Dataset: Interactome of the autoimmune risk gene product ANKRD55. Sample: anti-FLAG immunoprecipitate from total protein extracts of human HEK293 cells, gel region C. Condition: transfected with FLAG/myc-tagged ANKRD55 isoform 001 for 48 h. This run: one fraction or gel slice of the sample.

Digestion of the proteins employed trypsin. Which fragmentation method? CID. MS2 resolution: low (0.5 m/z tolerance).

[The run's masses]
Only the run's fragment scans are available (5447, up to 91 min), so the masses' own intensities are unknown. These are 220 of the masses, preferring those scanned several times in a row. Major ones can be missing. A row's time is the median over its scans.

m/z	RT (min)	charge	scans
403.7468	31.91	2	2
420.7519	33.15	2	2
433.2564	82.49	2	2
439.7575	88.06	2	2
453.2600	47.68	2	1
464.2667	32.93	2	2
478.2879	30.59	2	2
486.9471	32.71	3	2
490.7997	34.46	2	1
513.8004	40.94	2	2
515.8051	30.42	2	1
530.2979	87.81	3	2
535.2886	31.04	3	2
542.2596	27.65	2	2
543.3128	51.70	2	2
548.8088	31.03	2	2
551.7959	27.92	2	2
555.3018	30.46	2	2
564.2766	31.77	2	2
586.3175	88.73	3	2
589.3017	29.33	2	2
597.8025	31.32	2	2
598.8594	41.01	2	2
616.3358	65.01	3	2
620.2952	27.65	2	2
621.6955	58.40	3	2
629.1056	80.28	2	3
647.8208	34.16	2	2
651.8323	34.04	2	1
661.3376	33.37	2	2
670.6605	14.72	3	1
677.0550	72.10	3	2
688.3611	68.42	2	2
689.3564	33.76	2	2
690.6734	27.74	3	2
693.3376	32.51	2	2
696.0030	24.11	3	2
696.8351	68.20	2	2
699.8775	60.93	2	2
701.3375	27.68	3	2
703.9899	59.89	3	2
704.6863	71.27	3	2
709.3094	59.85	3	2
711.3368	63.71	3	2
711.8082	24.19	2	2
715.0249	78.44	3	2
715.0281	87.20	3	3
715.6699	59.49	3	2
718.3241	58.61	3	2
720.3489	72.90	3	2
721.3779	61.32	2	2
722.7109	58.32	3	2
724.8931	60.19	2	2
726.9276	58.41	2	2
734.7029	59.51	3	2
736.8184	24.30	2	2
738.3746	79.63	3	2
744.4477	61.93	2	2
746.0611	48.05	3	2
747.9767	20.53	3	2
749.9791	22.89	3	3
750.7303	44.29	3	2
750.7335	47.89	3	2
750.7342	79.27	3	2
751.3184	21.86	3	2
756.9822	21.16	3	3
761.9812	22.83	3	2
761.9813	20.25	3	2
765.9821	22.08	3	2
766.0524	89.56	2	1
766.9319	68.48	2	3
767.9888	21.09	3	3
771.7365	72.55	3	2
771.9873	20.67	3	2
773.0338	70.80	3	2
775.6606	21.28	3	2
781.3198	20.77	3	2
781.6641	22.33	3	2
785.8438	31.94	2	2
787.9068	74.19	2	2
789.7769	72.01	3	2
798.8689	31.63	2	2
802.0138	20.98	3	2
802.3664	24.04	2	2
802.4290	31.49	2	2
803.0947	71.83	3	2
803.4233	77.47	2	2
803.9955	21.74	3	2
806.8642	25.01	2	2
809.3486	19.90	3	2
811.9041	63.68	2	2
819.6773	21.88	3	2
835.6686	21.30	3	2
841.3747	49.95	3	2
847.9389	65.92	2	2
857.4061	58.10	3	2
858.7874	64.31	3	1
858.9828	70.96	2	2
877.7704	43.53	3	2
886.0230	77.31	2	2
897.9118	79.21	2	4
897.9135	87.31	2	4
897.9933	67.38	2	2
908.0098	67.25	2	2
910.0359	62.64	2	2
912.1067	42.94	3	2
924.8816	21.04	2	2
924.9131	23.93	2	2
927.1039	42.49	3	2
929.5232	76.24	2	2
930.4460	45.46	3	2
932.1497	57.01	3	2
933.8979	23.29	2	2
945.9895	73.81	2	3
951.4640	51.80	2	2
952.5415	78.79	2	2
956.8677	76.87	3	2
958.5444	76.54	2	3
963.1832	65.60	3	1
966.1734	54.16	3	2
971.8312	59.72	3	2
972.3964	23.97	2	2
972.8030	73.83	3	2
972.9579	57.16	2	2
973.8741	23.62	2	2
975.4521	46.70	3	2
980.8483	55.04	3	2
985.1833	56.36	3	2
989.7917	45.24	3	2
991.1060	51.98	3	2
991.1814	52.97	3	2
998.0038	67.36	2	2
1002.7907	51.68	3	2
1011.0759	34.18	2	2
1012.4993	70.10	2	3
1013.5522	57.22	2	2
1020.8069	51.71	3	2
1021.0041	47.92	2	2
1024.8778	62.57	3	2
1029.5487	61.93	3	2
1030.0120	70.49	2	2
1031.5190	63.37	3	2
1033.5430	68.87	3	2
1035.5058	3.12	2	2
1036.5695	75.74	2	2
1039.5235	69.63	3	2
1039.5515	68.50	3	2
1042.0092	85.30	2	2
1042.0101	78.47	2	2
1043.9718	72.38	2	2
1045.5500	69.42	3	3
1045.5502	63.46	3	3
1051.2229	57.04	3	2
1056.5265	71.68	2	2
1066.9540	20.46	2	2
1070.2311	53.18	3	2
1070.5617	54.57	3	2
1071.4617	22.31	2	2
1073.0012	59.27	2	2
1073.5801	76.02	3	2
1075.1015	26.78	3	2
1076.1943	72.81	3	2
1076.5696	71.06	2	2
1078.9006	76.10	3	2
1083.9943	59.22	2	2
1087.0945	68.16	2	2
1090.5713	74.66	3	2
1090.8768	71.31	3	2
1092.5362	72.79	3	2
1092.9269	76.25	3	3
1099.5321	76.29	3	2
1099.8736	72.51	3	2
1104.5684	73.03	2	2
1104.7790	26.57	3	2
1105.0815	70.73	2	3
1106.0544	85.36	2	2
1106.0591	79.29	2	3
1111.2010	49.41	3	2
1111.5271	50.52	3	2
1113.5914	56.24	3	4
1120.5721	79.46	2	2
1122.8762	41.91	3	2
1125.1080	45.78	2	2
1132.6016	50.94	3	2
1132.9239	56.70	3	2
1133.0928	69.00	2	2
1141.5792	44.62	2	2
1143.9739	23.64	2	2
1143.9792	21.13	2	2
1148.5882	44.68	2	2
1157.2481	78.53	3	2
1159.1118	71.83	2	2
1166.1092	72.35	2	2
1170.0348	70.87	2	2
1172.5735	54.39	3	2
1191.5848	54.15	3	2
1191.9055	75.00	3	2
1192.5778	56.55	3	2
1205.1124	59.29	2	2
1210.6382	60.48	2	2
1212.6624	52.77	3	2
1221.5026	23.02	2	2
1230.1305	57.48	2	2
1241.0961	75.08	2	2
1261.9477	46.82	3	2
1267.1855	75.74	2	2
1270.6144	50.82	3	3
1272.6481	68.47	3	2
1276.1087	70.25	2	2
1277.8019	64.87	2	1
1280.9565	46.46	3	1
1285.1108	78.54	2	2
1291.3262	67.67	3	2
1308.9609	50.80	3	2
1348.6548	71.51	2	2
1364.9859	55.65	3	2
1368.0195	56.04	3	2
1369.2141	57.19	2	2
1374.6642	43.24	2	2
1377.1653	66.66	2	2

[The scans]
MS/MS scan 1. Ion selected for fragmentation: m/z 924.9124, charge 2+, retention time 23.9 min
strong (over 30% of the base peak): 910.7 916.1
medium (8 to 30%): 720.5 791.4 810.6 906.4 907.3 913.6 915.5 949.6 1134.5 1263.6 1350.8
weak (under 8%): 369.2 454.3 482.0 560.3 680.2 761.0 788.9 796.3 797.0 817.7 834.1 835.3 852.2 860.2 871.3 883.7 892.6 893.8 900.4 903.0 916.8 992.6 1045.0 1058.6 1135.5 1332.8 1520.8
Hits:
- QEAGISEGQGTAGEEEEK (confidence 0.99)
Protein: Density-regulated protein (DENR, O43583)
Annotation:
- b4-NH3, 369.2
- y6, 720.5
- y15 2+, 761.0
- y7, 791.4
- y8, 892.6
- y8 isotope, 893.8
- b9, 900.4
- precursor-H2O 2+, 916.1
- y9, 949.6
- b11, 1058.6
- y11, 1134.5
- y11 isotope, 1135.5
- y12, 1263.6
- y13-H2O, 1332.8
- y13, 1350.8
- y15, 1520.8

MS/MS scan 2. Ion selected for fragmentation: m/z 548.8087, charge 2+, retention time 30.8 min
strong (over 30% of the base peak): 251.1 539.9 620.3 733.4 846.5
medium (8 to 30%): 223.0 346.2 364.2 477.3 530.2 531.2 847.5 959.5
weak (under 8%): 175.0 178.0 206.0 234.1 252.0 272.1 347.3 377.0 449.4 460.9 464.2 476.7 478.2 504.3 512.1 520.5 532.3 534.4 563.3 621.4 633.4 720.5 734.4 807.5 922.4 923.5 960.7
Hits:
- HLLIGVSSDR (confidence 0.99)
Protein: ATP synthase F(1) complex subunit gamma, mitochondrial (ATP5F1C, P36542)
Annotation:
- y1, 175.0
- a2, 223.0
- b2, 251.1
- b3-H2O, 346.2
- b3, 364.2
- y4, 464.2
- b4, 477.3
- b4 isotope, 478.2
- b5, 534.4
- precursor-H2O 2+, 539.9
- y5, 563.3
- y6, 620.3
- y6 isotope, 621.4
- b6, 633.4
- b7, 720.5
- y7, 733.4
- y7 isotope, 734.4
- b8, 807.5
- y8, 846.5
- y8 isotope, 847.5
- b9, 922.4
- b9 isotope, 923.5
- y9, 959.5

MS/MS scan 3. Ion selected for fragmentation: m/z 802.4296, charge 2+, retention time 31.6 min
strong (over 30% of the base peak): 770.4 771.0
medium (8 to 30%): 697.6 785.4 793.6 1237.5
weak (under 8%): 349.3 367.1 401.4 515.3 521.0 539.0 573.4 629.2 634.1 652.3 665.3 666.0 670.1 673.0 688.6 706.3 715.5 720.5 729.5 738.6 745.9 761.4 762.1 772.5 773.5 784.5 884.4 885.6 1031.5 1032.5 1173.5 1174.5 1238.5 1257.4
Hits:
- LPRPPPPEM[Oxidation]PESLK (confidence 0.99)
Protein: Solute carrier family 25 member 3 (SLC25A3, Q00325)
Annotation:
- b3-H2O, 349.3
- b3, 367.1
- y5, 573.4
- y12 2+, 697.6
- y6, 720.5
- precursor-H2O 2+, 793.6
- b8, 884.4
- b8 isotope, 885.6
- b9, 1031.5
- b9 isotope, 1032.5
- y11, 1237.5
- y11 isotope, 1238.5

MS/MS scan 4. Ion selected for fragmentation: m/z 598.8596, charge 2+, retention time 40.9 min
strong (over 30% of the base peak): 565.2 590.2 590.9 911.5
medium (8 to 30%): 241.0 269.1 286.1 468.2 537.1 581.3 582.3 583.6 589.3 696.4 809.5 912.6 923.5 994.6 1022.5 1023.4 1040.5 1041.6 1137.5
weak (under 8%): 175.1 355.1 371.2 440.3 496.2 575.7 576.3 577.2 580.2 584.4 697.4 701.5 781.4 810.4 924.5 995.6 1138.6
Hits:
- REPLSLINVR (confidence 0.99)
Protein: Serine/threonine-protein phosphatase PGAM5, mitochondrial (PGAM5, Q96HS1)
Annotation:
- y1, 175.1
- b2-NH3, 269.1
- b2, 286.1
- a3, 355.1
- y3-NH3, 371.2
- a4, 468.2
- b4, 496.2
- b5-H2O, 565.2
- precursor-H2O 2+, 590.2
- b6, 696.4
- b6 isotope, 697.4
- y6, 701.5
- a7, 781.4
- b7, 809.5
- b7 isotope, 810.4
- y8, 911.5
- y8 isotope, 912.6
- b8, 923.5
- b8 isotope, 924.5
- a9, 994.6
- b9, 1022.5
- b9 isotope, 1023.4
- y9, 1040.5
- y9 isotope, 1041.6

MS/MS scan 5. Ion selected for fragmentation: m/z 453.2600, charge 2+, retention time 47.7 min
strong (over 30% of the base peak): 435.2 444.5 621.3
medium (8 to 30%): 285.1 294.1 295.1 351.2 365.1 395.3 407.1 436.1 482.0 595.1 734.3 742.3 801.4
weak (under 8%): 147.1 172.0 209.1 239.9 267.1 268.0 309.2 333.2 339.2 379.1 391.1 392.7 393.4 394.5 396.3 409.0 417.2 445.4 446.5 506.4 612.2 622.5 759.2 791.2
Hits:
- NGLDVLFK (confidence 0.99)
Protein: Mitochondrial 2-oxoglutarate/malate carrier protein (SLC25A11, Q02978)
Annotation:
- y1, 147.1
- b2, 172.0
- b3-H2O, 267.1
- b3-NH3, 268.0
- b3, 285.1
- y2, 294.1
- y3, 407.1
- precursor-H2O 2+, 444.5
- y4, 506.4
- b6, 612.2
- y5, 621.3
- y6, 734.3
- b7-NH3, 742.3
- b7, 759.2

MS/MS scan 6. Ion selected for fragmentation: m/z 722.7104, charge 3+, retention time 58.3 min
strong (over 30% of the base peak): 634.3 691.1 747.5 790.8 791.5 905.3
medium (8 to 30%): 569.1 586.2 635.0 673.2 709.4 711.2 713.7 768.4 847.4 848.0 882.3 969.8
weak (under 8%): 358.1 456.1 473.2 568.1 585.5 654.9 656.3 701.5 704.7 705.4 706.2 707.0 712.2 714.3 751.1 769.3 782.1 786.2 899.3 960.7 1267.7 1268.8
Hits:
- NNEDISIIPPLFTVSVDHR (confidence 0.99)
Protein: Translocon-associated protein subunit delta (SSR4, P51571)
Annotation:
- b3, 358.1
- b4-NH3, 456.1
- b4, 473.2
- b5-H2O, 568.1
- b5-NH3, 569.1
- b5, 586.2
- y11 2+, 634.3
- b6, 673.2
- y12 2+, 691.1
- y13 2+, 747.5
- b14-H2O 2+ or b7-H2O, 768.4
- y14 2+, 790.8
- y15 2+, 847.4
- b8-NH3, 882.3
- b8, 899.3
- y16 2+, 905.3
- y17 2+, 969.8
- y11, 1267.7
- y11 isotope, 1268.8

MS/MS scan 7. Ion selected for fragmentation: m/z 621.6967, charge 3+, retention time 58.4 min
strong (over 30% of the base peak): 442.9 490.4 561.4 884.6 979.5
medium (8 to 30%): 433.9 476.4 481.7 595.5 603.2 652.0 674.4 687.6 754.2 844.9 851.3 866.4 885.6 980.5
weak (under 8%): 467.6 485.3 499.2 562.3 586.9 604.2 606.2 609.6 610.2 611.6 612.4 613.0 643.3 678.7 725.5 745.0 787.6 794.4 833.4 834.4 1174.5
Hits:
- KEGGLGPLNIPLLADVTR (confidence 0.99)
Protein: Peroxiredoxin-2 (PRDX2, P32119)
Annotation:
- b9 2+, 433.9
- y8 2+, 442.9
- b10-H2O 2+ or b10-NH3 2+, 481.7
- b5, 485.3
- y4 or b10 2+, 490.4
- y9 2+, 499.2
- y5, 561.4
- y5 isotope, 562.3
- b12 2+, 595.5
- y11 2+, 613.0
- b13 2+, 652.0
- y6, 674.4
- b14 2+, 687.6
- b15 2+, 745.0
- y7, 787.6
- b17 2+, 844.9
- b9, 866.4
- y8, 884.6
- y8 isotope, 885.6
- b10, 979.5
- b10 isotope, 980.5

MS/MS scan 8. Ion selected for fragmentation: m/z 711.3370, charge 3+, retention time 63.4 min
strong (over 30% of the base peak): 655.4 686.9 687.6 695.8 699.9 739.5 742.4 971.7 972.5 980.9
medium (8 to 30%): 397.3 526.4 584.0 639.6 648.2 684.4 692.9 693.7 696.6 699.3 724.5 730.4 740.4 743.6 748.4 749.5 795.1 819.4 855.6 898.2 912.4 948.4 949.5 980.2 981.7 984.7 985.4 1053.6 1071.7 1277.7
Hits:
- TAFDEAIAELDTLSEESYK (confidence 0.99)
Protein: 14-3-3 protein zeta/delta (YWHAZ, P63104)
Annotation:
- y3, 397.3
- y4, 526.4
- y10-H2O 2+, 584.0
- b12 2+, 639.6
- y5, 655.4
- b13-H2O 2+, 686.9
- y12 2+, 692.9
- b13 2+, 695.8
- y6-H2O, 724.5
- b7-H2O or b14-H2O 2+, 730.4
- b14 2+, 739.5
- y6, 742.4
- y6 isotope, 743.6
- b7, 748.4
- b15-H2O 2+, 795.1
- b8, 819.4
- y7, 855.6
- y16-H2O 2+, 898.2
- b9, 948.4
- b9 isotope, 949.5
- y17-H2O 2+, 971.7
- y17 2+, 980.9
- b18-H2O 2+, 984.7
- y9, 1071.7
- b12, 1277.7

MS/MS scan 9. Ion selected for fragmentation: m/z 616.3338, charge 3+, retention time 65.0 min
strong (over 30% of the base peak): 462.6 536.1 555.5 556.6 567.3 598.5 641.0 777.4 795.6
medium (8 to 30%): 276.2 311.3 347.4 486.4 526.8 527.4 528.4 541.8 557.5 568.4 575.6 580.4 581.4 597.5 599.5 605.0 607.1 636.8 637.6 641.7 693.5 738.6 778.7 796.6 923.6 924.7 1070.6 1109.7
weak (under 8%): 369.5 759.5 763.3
Hits:
- PINLEPIFQGYIDSLK (confidence 0.99)
Protein: Keratin, type II cytoskeletal 2 epidermal (KRT2, P35908) (or a close relative), a common contaminant
Annotation:
- y3, 347.4
- y8 2+ or y4, 462.6
- y9 2+, 536.1
- b10 2+, 555.5
- b5, 567.3
- b5 isotope, 568.4
- y5, 575.6
- y11 2+, 641.0
- b12 2+, 693.5
- y6, 738.6
- b7-H2O, 759.5
- b7, 777.4
- y7, 795.6
- y7 isotope, 796.6
- y8, 923.6
- b8, 924.7
- y9, 1070.6
- b10, 1109.7

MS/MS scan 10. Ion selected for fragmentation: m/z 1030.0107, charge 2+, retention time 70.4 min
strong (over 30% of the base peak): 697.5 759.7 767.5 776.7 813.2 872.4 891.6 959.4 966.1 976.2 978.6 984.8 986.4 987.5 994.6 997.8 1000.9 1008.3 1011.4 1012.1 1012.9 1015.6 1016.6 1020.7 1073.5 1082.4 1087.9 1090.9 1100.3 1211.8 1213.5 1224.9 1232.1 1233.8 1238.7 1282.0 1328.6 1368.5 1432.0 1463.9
Hits:
- YLDLFTSFISLYNTSM[Oxidation]K (confidence 0.90)
Protein: ER lumen protein-retaining receptor 2 (KDELR2, P33947)
Annotation:
- y7, 872.4
- y8, 959.4
- precursor-H2O 2+, 1020.7
- b12, 1463.9

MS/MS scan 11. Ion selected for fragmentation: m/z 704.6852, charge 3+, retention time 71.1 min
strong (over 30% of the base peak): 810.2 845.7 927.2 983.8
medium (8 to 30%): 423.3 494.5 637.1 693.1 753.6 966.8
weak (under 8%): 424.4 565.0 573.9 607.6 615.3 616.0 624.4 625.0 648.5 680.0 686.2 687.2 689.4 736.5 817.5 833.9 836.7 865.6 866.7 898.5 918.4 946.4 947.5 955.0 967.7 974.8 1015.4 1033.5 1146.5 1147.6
Hits:
- ADLEM[Oxidation]QIESLTEELAYLK (confidence 0.99)
Protein: Keratin, type I cytoskeletal 10 (KRT10, P13645) (or a close relative), a common contaminant
Annotation:
- y3, 423.3
- y3 isotope, 424.4
- y4, 494.5
- b10 2+, 573.9
- y5, 607.6
- b11 2+, 624.4
- y11 2+, 648.5
- y6, 736.5
- b13 2+, 753.6
- b14 2+, 810.2
- b7, 817.5
- b15 2+, 845.7
- y7, 865.6
- y7 isotope, 866.7
- b16 2+, 927.2
- b8, 946.4
- b8 isotope, 947.5
- y8, 966.8
- y8 isotope, 967.7
- b17 2+, 983.8
- b9, 1033.5
- b10, 1146.5
- b10 isotope, 1147.6

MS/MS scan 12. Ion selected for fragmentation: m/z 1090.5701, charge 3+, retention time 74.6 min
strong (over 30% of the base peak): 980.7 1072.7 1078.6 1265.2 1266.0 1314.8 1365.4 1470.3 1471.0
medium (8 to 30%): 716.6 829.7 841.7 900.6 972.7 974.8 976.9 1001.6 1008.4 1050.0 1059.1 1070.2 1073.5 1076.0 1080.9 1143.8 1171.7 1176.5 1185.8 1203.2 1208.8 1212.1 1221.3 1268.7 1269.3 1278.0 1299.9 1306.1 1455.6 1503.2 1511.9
Hits:
- SGDAPLTVNELGTAYVSATTGAVATALGLNALTK with a sodium ion in place of a proton (+21.982 Da); the site is not settled (confidence 0.40)
Protein: Sideroflexin-1 (SFXN1, Q9H9B4), if the peptide is right
Annotation:
- y7, 716.6
- y8, 829.7
- y9, 900.6
- y10, 1001.6
- b22 2+, 1050.0
- y11, 1072.7
- y23 2+, 1076.0
- y12, 1171.7
- b25 2+, 1185.8
- b26 2+, 1221.3
- y26 2+, 1265.2
- b27-H2O 2+, 1268.7
- b27 2+, 1278.0
- y14, 1299.9
- y27 2+, 1314.8
- y28 2+, 1365.4
- b31 2+, 1455.6
- y30 2+, 1470.3
- b15 or b32 2+, 1511.9

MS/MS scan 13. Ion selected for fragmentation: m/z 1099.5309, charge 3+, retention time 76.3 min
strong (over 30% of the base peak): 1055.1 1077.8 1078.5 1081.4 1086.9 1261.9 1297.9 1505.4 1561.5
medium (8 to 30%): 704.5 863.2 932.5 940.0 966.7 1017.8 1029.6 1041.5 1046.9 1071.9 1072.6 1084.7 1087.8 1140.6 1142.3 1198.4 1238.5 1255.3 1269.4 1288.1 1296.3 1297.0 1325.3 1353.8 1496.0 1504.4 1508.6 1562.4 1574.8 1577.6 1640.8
Hits:
- AAFDDAIAELDTLSEESYKDSTLIM[Oxidation]QLLR and a sodium ion in place of a proton (+21.982 Da), position not fixed by the fragments (confidence 0.40)
Protein: 14-3-3 protein epsilon (YWHAE, P62258), if the peptide is right
Annotation:
- b7, 704.5
- y15 2+, 932.5
- y9-H2O, 1072.6
- y19 2+, 1140.6
- b22 2+, 1198.4
- y21 2+, 1261.9
- y22 2+, 1297.0
- y23 2+, 1353.8
- y26 2+, 1504.4
- b27 2+, 1505.4
- b28 2+, 1561.5

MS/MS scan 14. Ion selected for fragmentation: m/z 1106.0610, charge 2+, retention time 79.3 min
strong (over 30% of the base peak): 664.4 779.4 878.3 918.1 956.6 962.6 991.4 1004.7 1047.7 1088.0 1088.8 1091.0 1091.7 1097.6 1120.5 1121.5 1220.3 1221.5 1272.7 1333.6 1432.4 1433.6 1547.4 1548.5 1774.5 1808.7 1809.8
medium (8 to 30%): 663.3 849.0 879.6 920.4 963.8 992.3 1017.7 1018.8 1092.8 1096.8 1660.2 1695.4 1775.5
Hits:
- LGEHNIDVLEGNEQFINAAK (confidence 0.99)
Protein: Trypsin (P00761, Sus scrofa), a common contaminant
Annotation:
- y6, 663.3
- b6, 664.4
- b7, 779.4
- b8, 878.3
- y8, 920.4
- y17 2+, 956.6
- b9, 991.4
- b9 isotope, 992.3
- y10, 1091.7
- y10 isotope, 1092.8
- precursor-H2O 2+, 1096.8
- b10, 1120.5
- b10 isotope, 1121.5
- y11, 1220.3
- y11 isotope, 1221.5
- y12, 1333.6
- y13, 1432.4
- y14, 1547.4
- b14, 1548.5
- b15, 1695.4
- y16, 1774.5
- y16 isotope, 1775.5
- b16, 1808.7
- b16 isotope, 1809.8

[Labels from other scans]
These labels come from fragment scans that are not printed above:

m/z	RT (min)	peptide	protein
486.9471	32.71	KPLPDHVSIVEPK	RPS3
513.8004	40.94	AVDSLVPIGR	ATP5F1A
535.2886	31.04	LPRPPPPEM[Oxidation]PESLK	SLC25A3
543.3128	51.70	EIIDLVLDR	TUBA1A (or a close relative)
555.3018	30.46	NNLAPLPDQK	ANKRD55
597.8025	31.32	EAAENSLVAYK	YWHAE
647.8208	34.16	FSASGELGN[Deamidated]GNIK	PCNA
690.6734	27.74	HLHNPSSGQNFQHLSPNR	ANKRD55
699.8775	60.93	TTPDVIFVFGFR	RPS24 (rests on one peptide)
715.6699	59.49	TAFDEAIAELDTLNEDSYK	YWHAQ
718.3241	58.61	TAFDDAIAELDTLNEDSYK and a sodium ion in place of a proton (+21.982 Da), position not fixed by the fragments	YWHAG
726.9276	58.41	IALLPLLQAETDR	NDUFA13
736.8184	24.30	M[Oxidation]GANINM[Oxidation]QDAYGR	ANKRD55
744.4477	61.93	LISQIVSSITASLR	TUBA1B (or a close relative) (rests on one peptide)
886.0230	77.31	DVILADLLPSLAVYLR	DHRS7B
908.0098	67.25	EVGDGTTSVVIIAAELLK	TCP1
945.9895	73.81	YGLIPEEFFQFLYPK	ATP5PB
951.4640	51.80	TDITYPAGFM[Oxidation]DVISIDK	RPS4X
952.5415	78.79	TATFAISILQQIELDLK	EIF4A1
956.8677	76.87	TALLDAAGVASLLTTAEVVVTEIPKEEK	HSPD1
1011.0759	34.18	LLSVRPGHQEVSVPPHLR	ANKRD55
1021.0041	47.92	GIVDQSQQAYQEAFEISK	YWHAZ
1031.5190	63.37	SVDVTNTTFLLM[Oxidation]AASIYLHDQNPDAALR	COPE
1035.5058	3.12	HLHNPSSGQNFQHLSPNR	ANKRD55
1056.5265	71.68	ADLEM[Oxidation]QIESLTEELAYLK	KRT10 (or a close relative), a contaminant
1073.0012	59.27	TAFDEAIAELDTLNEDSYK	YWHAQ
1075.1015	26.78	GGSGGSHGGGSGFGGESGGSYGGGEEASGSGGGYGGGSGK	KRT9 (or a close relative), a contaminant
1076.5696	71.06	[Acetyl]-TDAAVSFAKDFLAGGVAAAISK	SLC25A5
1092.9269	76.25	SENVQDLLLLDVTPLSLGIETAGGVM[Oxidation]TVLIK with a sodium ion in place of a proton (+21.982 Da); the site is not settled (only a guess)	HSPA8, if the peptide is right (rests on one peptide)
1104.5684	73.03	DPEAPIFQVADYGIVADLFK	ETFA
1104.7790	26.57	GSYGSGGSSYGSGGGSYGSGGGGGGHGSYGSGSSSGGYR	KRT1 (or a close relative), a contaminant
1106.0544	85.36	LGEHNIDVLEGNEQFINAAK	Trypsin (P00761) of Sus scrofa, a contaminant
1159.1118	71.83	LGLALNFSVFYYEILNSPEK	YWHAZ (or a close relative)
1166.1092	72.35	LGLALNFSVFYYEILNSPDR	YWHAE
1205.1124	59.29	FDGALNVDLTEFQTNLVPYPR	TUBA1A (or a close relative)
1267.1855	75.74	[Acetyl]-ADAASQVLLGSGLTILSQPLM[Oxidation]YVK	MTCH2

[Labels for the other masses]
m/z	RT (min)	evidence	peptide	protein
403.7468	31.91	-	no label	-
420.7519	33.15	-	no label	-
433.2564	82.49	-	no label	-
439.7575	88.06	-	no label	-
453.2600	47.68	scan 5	NGLDVLFK	SLC25A11
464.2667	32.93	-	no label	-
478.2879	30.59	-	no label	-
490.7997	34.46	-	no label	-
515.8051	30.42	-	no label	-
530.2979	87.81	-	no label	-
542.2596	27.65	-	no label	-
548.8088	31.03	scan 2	HLLIGVSSDR	ATP5F1C
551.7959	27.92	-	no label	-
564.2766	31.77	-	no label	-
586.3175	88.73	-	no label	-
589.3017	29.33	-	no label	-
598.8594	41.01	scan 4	REPLSLINVR	PGAM5
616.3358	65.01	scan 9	PINLEPIFQGYIDSLK	KRT2 (or a close relative), a contaminant
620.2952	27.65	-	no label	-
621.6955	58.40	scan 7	KEGGLGPLNIPLLADVTR	PRDX2
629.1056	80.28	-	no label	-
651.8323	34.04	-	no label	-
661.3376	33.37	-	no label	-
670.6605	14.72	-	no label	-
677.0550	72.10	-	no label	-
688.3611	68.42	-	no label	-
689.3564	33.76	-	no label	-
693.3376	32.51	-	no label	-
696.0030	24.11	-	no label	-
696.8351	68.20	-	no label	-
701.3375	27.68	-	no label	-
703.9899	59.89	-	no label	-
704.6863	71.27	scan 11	ADLEM[Oxidation]QIESLTEELAYLK	KRT10 (or a close relative), a contaminant
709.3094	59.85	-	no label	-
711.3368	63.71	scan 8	TAFDEAIAELDTLSEESYK	YWHAZ
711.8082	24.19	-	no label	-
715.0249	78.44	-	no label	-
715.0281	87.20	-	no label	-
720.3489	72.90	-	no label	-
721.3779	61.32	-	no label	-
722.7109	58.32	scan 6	NNEDISIIPPLFTVSVDHR	SSR4
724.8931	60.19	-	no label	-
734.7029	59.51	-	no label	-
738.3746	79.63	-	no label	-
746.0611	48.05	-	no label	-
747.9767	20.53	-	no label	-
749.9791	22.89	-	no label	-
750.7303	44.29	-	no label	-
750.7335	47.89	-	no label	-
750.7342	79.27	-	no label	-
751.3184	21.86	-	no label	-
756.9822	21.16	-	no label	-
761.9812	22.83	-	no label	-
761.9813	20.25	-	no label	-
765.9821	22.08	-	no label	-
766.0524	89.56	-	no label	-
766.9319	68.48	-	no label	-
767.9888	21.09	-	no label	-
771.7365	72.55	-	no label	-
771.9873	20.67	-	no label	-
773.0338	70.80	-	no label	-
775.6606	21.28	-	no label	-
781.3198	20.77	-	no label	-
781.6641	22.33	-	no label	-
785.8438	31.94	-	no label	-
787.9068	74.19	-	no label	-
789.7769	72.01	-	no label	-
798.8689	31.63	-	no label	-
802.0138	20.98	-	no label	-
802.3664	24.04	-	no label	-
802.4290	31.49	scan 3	LPRPPPPEM[Oxidation]PESLK	SLC25A3
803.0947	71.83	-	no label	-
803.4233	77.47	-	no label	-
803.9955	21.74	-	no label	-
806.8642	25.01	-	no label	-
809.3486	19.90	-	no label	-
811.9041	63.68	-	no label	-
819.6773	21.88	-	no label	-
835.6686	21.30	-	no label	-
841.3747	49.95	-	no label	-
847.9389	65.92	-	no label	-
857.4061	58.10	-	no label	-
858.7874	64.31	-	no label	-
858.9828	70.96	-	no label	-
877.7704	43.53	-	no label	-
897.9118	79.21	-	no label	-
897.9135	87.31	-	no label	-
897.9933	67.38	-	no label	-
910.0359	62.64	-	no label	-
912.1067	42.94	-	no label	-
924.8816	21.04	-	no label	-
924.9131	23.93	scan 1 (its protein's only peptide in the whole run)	QEAGISEGQGTAGEEEEK	DENR (rests on one peptide)
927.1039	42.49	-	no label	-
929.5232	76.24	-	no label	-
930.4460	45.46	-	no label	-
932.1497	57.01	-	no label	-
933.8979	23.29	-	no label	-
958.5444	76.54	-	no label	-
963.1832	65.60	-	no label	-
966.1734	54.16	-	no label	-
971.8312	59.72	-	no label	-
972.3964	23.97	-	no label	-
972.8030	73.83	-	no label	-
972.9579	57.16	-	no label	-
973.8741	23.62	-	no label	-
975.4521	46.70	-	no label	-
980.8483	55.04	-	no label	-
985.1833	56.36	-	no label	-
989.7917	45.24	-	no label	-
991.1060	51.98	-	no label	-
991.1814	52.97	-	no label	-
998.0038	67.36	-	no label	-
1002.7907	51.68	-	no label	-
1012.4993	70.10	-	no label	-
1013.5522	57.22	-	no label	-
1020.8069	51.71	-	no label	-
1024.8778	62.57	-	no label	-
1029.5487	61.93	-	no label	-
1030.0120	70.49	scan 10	YLDLFTSFISLYNTSM[Oxidation]K	KDELR2
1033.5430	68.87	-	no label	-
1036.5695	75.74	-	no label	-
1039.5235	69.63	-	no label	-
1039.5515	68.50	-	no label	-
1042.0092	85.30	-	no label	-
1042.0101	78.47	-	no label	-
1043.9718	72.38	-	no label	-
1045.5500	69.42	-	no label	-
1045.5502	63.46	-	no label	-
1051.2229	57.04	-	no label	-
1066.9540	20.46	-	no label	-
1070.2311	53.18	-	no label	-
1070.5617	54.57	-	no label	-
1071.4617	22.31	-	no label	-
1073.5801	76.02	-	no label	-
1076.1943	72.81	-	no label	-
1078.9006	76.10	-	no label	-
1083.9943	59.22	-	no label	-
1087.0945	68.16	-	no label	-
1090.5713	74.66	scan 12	SGDAPLTVNELGTAYVSATTGAVATALGLNALTK and a sodium ion in place of a proton (+21.982 Da), position not fixed by the fragments (only a guess)	SFXN1, if the peptide is right
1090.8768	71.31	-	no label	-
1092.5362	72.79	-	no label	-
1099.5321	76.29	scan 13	AAFDDAIAELDTLSEESYKDSTLIM[Oxidation]QLLR, carrying a sodium ion in place of a proton (+21.982 Da) at an undetermined site (only a guess)	YWHAE, if the peptide is right
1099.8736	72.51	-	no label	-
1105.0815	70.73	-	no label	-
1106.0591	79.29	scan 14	LGEHNIDVLEGNEQFINAAK	Trypsin (P00761) of Sus scrofa, a contaminant
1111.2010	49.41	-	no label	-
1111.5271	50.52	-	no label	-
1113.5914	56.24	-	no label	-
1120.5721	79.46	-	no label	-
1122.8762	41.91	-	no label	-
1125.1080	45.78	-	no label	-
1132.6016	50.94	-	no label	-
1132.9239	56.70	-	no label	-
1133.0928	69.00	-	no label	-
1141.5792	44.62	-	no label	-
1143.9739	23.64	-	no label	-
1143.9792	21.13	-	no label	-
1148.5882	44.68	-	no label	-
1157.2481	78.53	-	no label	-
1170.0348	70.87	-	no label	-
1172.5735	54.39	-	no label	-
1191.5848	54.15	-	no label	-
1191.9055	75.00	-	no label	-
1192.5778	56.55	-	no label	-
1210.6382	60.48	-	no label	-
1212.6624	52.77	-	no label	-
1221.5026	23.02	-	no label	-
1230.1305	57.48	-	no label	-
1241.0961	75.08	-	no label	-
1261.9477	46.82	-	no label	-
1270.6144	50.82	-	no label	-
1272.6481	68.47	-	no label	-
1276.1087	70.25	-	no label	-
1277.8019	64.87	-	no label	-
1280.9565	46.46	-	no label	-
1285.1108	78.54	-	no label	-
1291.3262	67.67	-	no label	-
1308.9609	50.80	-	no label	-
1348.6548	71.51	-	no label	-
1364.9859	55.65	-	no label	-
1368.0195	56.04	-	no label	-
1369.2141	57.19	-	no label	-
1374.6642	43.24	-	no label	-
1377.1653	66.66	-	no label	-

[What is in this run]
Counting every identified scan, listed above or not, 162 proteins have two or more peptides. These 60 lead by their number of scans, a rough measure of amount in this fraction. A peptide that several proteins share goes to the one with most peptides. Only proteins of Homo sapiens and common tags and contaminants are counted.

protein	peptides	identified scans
Trypsin (P00761, Sus scrofa), a common contaminant	15	85
14-3-3 protein epsilon (YWHAE, P62258)	19	60
Ankyrin repeat domain-containing protein 55 (ANKRD55, Q3KP44)	24	45
ADP/ATP translocase 2 (SLC25A5, P05141)	15	35
Keratin, type I cytoskeletal 10 (KRT10, P13645), a common contaminant	22	29
Keratin, type II cytoskeletal 1 (KRT1, P04264), a common contaminant	21	25
14-3-3 protein zeta/delta (YWHAZ, P63104)	13	24
Keratin, type I cytoskeletal 9 (KRT9, P35527), a common contaminant	16	21
Tubulin beta chain (TUBB, P07437)	15	21
Mitochondrial 2-oxoglutarate/malate carrier protein (SLC25A11, Q02978)	13	19
Keratin, type II cytoskeletal 2 epidermal (KRT2, P35908), a common contaminant	16	17
Tubulin alpha-1A chain (TUBA1A, Q71U36) (or a close relative)	11	16
Small ribosomal subunit protein uS3 (RPS3, P23396)	11	16
14-3-3 protein theta (YWHAQ, P27348)	6	16
ADP/ATP translocase 3 (SLC25A6, P12236)	3	14
Dolichol-phosphate mannosyltransferase subunit 1 (DPM1, O60762)	11	11
Mitochondrial carrier homolog 2 (MTCH2, Q9Y6C9)	9	10
Small ribosomal subunit protein eS4, X isoform (RPS4X, P62701)	9	10
Sideroflexin-1 (SFXN1, Q9H9B4)	7	10
Eukaryotic initiation factor 4A-I (EIF4A1, P60842)	6	10
Solute carrier family 25 member 3 (SLC25A3, Q00325)	6	10
Mitochondrial dicarboxylate carrier (SLC25A10, Q9UBX3)	9	9
Serine/threonine-protein phosphatase PGAM5, mitochondrial (PGAM5, Q96HS1)	8	9
14-3-3 protein eta (YWHAH, Q04917)	7	9
14-3-3 protein beta/alpha (YWHAB, P31946)	7	9
Small ribosomal subunit protein RACK1 (RACK1, P63244)	8	8
Cancer-related nucleoside-triphosphatase (NTPCR, Q9BSD7)	8	8
Ribose-phosphate pyrophosphokinase 1 (PRPS1, P60891) (or a close relative)	5	8
Tricarboxylate transport protein, mitochondrial (SLC25A1, P53007)	7	7
Elongation factor Tu, mitochondrial (TUFM, P49411)	7	7
Peroxiredoxin-1 (PRDX1, Q06830)	7	7
Actin, cytoplasmic 2 (ACTG1, P63261) (or a close relative)	6	7
Peroxiredoxin-2 (PRDX2, P32119)	6	7
14-3-3 protein gamma (YWHAG, P61981)	5	7
Protein phosphatase 3 catalytic subunit alpha (PPP3CA, Q08209)	6	6
Keratin, type II cytoskeletal 5 (KRT5, P13647), a common contaminant	6	6
Keratin, type I cytoskeletal 14 (KRT14, P02533), a common contaminant	6	6
Small ribosomal subunit protein uS4 (RPS9, P46781)	6	6
ATP synthase F(1) complex subunit alpha, mitochondrial (ATP5F1A, P25705)	6	6
Elongation factor 1-alpha 1 (EEF1A1, P68104) (or a close relative)	5	6
Cyclin-dependent kinase 4 (CDK4, P11802)	5	6
ATP synthase F(1) complex subunit beta, mitochondrial (ATP5F1B, P06576)	5	5
Proliferating cell nuclear antigen (PCNA, P12004)	5	5
Large ribosomal subunit protein uL6 (RPL9, P32969)	5	5
ADP-ribosylation factor 1 (ARF1, P84077) (or a close relative)	5	5
Ubiquitin thioesterase OTUB1 (OTUB1, Q96FW1)	5	5
Non-selective voltage-gated ion channel VDAC2 (VDAC2, P45880)	5	5
Small ribosomal subunit protein uS9 (RPS16, P62249)	5	5
ATP synthase F(1) complex subunit gamma, mitochondrial (ATP5F1C, P36542)	4	5
Small ribosomal subunit protein uS13 (RPS18, P62269)	4	5
60 kDa heat shock protein, mitochondrial (HSPD1, P10809)	4	5
Large ribosomal subunit protein uL16 (RPL10, P27635)	4	5
Small ribosomal subunit protein uS11 (RPS14, P62263)	4	5
Annexin A2 (ANXA2, P07355)	4	5
Small ribosomal subunit protein eS1 (RPS3A, P61247)	4	5
Small ribosomal subunit protein uS5 (RPS2, P15880)	4	5
T-complex protein 1 subunit alpha (TCP1, P17987)	3	5
Complement component 1 Q subcomponent-binding protein, mitochondrial (C1QBP, Q07021)	4	4
ATP synthase peripheral stalk subunit OSCP, mitochondrial (ATP5PO, P48047)	4	4
Heterogeneous nuclear ribonucleoprotein M (HNRNPM, P52272)	4	4